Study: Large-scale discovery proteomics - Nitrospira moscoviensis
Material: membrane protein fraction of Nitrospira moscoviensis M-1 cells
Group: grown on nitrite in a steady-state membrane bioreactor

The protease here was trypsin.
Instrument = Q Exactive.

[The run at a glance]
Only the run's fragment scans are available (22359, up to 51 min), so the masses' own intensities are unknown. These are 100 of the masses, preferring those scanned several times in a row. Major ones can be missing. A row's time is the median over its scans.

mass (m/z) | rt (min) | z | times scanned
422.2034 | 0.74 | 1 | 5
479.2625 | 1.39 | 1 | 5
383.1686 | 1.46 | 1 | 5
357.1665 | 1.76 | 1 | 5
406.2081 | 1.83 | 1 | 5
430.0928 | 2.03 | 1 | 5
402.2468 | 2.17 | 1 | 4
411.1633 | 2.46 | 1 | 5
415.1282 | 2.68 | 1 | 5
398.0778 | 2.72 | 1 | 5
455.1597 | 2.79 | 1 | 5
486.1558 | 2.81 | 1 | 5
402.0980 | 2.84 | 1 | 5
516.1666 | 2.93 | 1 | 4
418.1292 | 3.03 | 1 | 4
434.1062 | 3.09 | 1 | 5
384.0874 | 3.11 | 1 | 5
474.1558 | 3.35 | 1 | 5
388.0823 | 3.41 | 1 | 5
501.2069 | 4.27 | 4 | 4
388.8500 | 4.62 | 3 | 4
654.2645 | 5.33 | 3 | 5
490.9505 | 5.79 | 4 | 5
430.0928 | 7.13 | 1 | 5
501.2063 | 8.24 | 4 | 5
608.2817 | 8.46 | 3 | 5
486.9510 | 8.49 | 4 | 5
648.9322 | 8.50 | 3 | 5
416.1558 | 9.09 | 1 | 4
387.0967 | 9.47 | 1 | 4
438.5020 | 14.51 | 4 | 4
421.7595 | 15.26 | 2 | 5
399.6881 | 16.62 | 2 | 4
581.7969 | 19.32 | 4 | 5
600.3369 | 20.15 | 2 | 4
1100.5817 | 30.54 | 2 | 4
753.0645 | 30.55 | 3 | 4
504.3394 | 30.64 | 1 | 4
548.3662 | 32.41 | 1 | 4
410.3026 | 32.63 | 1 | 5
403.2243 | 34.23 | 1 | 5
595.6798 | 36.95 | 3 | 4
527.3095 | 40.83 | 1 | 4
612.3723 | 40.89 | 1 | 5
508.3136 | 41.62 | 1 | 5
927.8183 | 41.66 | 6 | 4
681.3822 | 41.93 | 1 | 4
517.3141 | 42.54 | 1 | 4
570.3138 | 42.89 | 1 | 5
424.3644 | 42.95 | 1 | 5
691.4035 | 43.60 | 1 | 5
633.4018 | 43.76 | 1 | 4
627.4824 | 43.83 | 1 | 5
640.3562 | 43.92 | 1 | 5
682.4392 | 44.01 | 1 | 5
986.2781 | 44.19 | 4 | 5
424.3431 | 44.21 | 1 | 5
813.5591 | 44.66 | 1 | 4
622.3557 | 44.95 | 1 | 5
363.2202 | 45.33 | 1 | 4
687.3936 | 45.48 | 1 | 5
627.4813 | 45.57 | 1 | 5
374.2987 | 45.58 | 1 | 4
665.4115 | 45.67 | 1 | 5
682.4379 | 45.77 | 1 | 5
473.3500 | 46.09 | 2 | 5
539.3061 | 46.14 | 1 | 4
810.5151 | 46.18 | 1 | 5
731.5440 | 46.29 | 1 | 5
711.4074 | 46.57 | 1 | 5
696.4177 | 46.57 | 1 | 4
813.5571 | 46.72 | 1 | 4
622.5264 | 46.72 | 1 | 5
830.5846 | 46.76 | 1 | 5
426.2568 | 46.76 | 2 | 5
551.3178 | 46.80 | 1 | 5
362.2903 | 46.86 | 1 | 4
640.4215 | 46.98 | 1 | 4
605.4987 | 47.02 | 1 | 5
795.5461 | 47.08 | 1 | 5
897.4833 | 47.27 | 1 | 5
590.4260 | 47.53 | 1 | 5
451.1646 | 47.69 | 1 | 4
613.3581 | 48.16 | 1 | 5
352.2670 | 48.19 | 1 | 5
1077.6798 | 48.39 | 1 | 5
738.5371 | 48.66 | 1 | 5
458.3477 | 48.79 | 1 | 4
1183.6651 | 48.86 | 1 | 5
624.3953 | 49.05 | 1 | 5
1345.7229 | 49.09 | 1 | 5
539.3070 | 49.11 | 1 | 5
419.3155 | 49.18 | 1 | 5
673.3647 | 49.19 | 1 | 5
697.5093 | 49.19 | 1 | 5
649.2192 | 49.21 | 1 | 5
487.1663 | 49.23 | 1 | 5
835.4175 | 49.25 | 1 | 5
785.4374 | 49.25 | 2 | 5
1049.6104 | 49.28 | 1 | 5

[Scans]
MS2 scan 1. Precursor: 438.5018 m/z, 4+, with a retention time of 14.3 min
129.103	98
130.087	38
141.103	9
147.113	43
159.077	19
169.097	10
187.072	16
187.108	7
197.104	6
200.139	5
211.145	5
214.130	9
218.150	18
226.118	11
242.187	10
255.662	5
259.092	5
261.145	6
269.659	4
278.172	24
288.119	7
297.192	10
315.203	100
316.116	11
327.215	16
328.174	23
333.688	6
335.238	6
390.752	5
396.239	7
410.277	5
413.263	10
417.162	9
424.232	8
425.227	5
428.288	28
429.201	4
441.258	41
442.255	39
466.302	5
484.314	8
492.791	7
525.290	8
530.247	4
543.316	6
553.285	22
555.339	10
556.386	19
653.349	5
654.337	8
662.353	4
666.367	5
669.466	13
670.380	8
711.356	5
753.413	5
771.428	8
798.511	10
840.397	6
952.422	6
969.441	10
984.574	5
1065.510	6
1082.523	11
First choice: IGRNPQTGEEIKIPAK
ID confidence: 99%
Lower-ranked matches: none in contention
Protein: Viral histone-like protein (hupB, A0A0K2GIF8)
Annotated peaks: 315.203 (y3); 129.103 (y1-H2O); 147.113 (y1); 441.258 (b4); 130.087 (y1-NH3); 428.288 (y4); 328.174 (internal GRN); 556.386 (y5); 159.077 (internal TG); 218.150 (y2); 187.072 (internal GE); 327.215 (b3); 669.466 (y6); 226.118 (internal PQ); 316.116 (internal GEE); 1082.523 (b10); 413.263 (a4); 297.192 (y3-H2O); 798.511 (y7); 242.187 (internal IK); 169.097 (internal PA); 214.130 (internal GR); 141.103 (internal PA-CO); 417.162 (internal TGEE); 484.314 (internal EIKI); 424.232 (b4-NH3); 288.119 (internal TGE); 492.791 (y9^2); 335.238 (y6^2); 261.145 (b5-NH3^2); 333.688 (b6^2); 543.316 (y10^2); 410.277 (y4-H2O); 390.752 (y7-H2O^2); 200.139 (y2-H2O); 259.092 (internal EE); 653.349 (b12-H2O^2); 211.145 (internal IP); 666.367 (b6); 425.227 (internal GRNP); 984.574 (y9); 662.353 (b12^2); 269.659 (b5^2); 429.201 (internal GEEI)

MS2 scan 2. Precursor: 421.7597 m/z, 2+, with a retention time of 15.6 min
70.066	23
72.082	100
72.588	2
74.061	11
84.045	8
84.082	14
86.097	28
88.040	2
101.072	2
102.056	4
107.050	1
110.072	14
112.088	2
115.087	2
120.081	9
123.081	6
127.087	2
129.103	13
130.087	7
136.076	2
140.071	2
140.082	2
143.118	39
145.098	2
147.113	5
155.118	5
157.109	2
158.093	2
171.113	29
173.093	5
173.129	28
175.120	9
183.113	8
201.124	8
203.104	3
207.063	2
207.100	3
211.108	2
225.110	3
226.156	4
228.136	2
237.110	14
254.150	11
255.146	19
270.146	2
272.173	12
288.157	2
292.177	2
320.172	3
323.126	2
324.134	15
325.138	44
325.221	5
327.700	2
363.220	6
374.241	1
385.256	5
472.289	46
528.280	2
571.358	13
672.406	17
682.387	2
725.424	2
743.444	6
First choice: VATVSLPR
ID confidence: 99%
Lower-ranked matches: none in contention
Protein: Trypsin (P00761, Sus scrofa), a common contaminant
Annotated peaks: 72.082 (imm. V); 472.289 (y4); 143.118 (a2); 171.113 (b2); 86.097 (imm. L/I); 173.129 (internal TV-CO); 70.066 (imm. P); 255.146 (y2-NH3); 672.406 (y6); 571.358 (y5); 272.173 (y2); 254.150 (b3-H2O); 74.061 (imm. T); 175.120 (y1); 183.113 (internal TV-H2O); 201.124 (internal TV); 363.220 (y7-H2O^2); 743.444 (y7); 385.256 (y3); 173.093 (internal AT); 112.088 (imm. R-NH3); 158.093 (y1-NH3); 327.700 (y6-H2O^2); 145.098 (internal AT-CO); 270.146 (internal TVS-H2O); 228.136 (y4-NH3^2); 288.157 (internal TVS); 157.109 (y1-H2O)

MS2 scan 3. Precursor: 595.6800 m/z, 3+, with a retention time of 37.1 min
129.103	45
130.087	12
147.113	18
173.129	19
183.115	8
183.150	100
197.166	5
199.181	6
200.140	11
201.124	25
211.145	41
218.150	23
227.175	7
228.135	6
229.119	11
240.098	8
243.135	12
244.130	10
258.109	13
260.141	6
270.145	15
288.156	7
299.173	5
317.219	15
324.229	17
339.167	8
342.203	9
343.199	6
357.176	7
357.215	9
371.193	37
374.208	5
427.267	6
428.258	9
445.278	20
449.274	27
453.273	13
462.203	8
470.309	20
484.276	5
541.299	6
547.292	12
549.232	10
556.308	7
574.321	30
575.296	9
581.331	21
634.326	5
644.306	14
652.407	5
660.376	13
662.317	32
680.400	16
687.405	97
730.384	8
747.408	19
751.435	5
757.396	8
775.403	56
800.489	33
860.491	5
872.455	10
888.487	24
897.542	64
First choice: ISSMKDLLPILEQVAK
ID confidence: 99%
Lower-ranked matches: none in contention
Protein: Chaperonin GroEL (groEL, A0A0K2G9S5)
Annotated peaks: 183.150 (internal LP-CO); 687.405 (y6); 897.542 (y8); 775.403 (b7); 129.103 (y1-H2O); 211.145 (internal LP); 371.193 (internal LEQ); 800.489 (y7); 662.317 (b6); 574.321 (y5); 449.274 (y8^2); 201.124 (b2); 888.487 (b8); 218.150 (y2); 581.331 (internal PILEQ); 445.278 (y4); 173.129 (a2); 747.408 (a7); 147.113 (y1); 324.229 (internal LLP); 680.400 (internal PILEQV); 317.219 (y3); 270.145 (b3-H2O); 644.306 (b6-H2O); 453.273 (internal PILE); 258.109 (internal EQ); 243.135 (internal LE); 130.087 (y1-NH3); 547.292 (b5); 229.119 (internal DL); 200.140 (y2-H2O); 244.130 (internal KD); 342.203 (internal DLL); 357.215 (internal KDL); 757.396 (b7-H2O); 462.203 (internal SMKD); 183.115 (b2-H2O); 339.167 (internal EQV-H2O); 240.098 (internal EQ-H2O); 288.156 (b3); 357.176 (internal EQV); 227.175 (internal LL); 556.308 (y5-H2O); 427.267 (y4-H2O); 260.141 (internal MK); 199.181 (internal LL-CO); 541.299 (b10-NH3^2); 228.135 (internal QV); 299.173 (internal QVA); 634.326 (a6); 860.491 (a8); 484.276 (internal ILEQ)

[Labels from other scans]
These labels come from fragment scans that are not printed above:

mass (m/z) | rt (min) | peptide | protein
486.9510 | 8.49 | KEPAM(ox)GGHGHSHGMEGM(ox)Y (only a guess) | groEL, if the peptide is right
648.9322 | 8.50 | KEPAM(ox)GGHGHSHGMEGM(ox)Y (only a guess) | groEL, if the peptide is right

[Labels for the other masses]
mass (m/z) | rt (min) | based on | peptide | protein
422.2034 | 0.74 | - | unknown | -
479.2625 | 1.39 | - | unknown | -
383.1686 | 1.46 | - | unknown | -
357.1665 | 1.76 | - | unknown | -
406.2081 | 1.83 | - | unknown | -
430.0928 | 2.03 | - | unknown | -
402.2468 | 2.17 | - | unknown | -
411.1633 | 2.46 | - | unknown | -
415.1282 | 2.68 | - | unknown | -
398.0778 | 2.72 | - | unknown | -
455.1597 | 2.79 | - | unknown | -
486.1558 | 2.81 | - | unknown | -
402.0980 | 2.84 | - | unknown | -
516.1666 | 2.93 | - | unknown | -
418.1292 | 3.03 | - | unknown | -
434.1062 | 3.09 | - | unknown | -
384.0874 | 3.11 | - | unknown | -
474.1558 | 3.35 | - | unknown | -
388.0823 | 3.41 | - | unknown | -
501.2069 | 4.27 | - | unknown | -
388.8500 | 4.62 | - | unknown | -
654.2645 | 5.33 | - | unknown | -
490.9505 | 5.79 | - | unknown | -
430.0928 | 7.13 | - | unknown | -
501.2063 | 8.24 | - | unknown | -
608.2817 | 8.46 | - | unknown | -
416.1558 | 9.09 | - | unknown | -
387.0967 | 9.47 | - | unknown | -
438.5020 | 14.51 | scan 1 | IGRNPQTGEEIKIPAK | hupB
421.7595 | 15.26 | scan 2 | VATVSLPR | Trypsin (P00761) of Sus scrofa, a contaminant
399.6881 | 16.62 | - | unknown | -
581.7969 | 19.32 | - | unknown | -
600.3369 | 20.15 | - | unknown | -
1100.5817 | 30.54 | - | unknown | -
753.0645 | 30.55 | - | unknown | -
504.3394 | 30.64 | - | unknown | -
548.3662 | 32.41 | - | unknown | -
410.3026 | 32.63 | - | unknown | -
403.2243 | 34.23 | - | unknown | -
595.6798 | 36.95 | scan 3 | ISSMKDLLPILEQVAK | groEL
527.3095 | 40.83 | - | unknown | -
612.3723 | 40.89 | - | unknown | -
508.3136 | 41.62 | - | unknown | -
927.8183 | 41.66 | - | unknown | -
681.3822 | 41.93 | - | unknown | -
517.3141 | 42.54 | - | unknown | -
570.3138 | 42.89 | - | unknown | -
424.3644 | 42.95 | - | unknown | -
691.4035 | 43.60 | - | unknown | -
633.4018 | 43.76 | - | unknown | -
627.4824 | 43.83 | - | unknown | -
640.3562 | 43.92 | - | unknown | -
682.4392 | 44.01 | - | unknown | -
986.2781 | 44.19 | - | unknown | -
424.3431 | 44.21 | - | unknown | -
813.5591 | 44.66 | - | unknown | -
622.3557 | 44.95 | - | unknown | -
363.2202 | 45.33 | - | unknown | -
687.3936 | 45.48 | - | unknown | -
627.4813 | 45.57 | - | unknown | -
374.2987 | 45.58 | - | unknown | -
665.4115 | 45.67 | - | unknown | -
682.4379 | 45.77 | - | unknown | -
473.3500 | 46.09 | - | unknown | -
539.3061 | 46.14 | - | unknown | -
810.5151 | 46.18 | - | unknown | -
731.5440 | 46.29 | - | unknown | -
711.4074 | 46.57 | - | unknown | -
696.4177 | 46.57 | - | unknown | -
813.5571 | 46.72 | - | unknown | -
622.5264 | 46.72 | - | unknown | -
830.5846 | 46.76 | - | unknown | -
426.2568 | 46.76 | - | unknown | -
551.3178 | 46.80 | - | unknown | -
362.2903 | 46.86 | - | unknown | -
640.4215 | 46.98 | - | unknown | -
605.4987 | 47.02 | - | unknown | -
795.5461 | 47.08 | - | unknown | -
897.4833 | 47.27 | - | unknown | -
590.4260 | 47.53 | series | likely a PEG-type polymer or detergent, in a series 44.026 Da apart in neutral mass | -
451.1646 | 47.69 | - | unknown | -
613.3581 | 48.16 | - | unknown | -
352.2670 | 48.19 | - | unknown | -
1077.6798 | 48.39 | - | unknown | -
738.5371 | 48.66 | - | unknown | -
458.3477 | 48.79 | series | likely a PEG-type polymer or detergent, in a series 44.026 Da apart in neutral mass | -
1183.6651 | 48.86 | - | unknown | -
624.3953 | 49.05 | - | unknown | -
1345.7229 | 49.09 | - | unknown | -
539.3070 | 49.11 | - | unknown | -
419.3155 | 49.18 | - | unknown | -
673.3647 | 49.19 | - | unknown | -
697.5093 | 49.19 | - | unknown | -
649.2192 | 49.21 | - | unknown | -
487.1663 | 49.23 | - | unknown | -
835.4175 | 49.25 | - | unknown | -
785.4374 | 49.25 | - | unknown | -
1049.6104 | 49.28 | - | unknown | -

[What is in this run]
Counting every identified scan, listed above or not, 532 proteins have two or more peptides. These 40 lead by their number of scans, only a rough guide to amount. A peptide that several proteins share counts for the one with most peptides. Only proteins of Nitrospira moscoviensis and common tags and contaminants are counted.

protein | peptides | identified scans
Chaperonin GroEL (groEL, A0A0K2G9S5) | 75 | 315
Putative Nitrite oxidoreductase, alpha subunit (NITMOv2_4538, A0A0K2GJY5) | 109 | 292
OmpA-like domain-containing protein (NITMOv2_2507, A0A0K2GD97) | 66 | 241
Putative Vitamin B12 transporter BtuB (NITMOv2_1830, A0A0K2GBC1) | 77 | 197
Putative Outer membrane protein, OmpA/MotB family (NITMOv2_0198, A0A0K2G6R5) | 45 | 137
Glutamine synthetase (glnA, A0A0K2G9R8) | 40 | 135
ATP synthase subunit beta (atpD, A0A0K2G7Z8) | 40 | 130
Putative Nitrite oxidoreductase, beta subunit (NITMOv2_4533, A0A0K2GJX9) | 37 | 113
Alginate export domain-containing protein (NITMOv2_4425, A0A0K2GIM6) | 37 | 110
Putative Nitrite oxidoreductase, cytochrome c containing membrane subunit (NITMOv2_3640, A0A0K2GHE3) | 43 | 98
Peptidoglycan-associated protein (pal, A0A0K2GHI3) | 34 | 92
Plastocyanin-like domain-containing protein (NITMOv2_3660, A0A0K2GHG0) | 55 | 86
DNA-directed RNA polymerase subunit beta' (rpoC, A0A0K2G9J9) | 54 | 73
Multifunctional fusion protein (rplJL, A0A0K2G9H7) | 27 | 69
ATP synthase subunit alpha (atpA, A0A0K2G725) | 28 | 65
Viral histone-like protein (hupB, A0A0K2GIF8) | 13 | 64
ATP citrate lyase, alpha subunit (aclA, A0A0K2G940) | 39 | 63
DNA-directed RNA polymerase subunit beta (rpoB, A0A0K2GAJ6) | 48 | 62
Large ribosomal subunit protein uL13 (rplM, A0A0K2GC42) | 17 | 61
Large ribosomal subunit protein uL5 (rplE, A0A0K2G9J7) | 22 | 52
Bacterioferritin (bfrB, A0A0K2G8K8) | 20 | 52
Transporter (NITMOv2_1616, A0A0K2GAS0) | 25 | 50
Isocitrate dehydrogenase [NADP] (idh, A0A0K2G8E9) | 35 | 48
Large ribosomal subunit protein bL9 (rplI, A0A0K2G6G8) | 11 | 46
Pyruvate, phosphate dikinase (ppdK, A0A0K2GF53) | 28 | 45
Putative dihem cytochrome c (NITMOv2_3642, A0A0K2GGR8) | 20 | 42
TonB-dependent receptor (NITMOv2_1614, A0A0K2GAR6) | 28 | 40
Multidrug efflux system protein (NITMOv2_0025, A0A0K2G6J6) | 27 | 38
Probable cytosol aminopeptidase (pepA, A0A0K2G6Y2) | 24 | 38
Trypsin (P00761, Sus scrofa), a common contaminant | 6 | 38
OmpA-like domain-containing protein (NITMOv2_0169, A0A0K2G6X2) | 24 | 37
Chaperone protein DnaK (dnaK, A0A0K2GDF1) | 24 | 36
DNA-directed RNA polymerase subunit alpha (rpoA, A0A0K2G9L2) | 20 | 36
Large ribosomal subunit protein uL4 (rplD, A0A0K2G9L7) | 18 | 36
1,4-alpha-glucan branching enzyme GlgB (glgB, A0A0K2GH17) | 21 | 35
Putative TonB-dependent receptor (NITMOv2_0554, A0A0K2G7T3) | 23 | 33
Bacterioferritin (bfrA, A0A0K2G9N6) | 16 | 33
Glutamate-1-semialdehyde 2,1-aminomutase (hemL, A0A0K2GJ57) | 19 | 32
LysM domain-containing protein (NITMOv2_2298, A0A0K2GCW8) | 17 | 32
Putative NHL repeat protein (NITMOv2_1342, A0A0K2G9Z7) | 21 | 30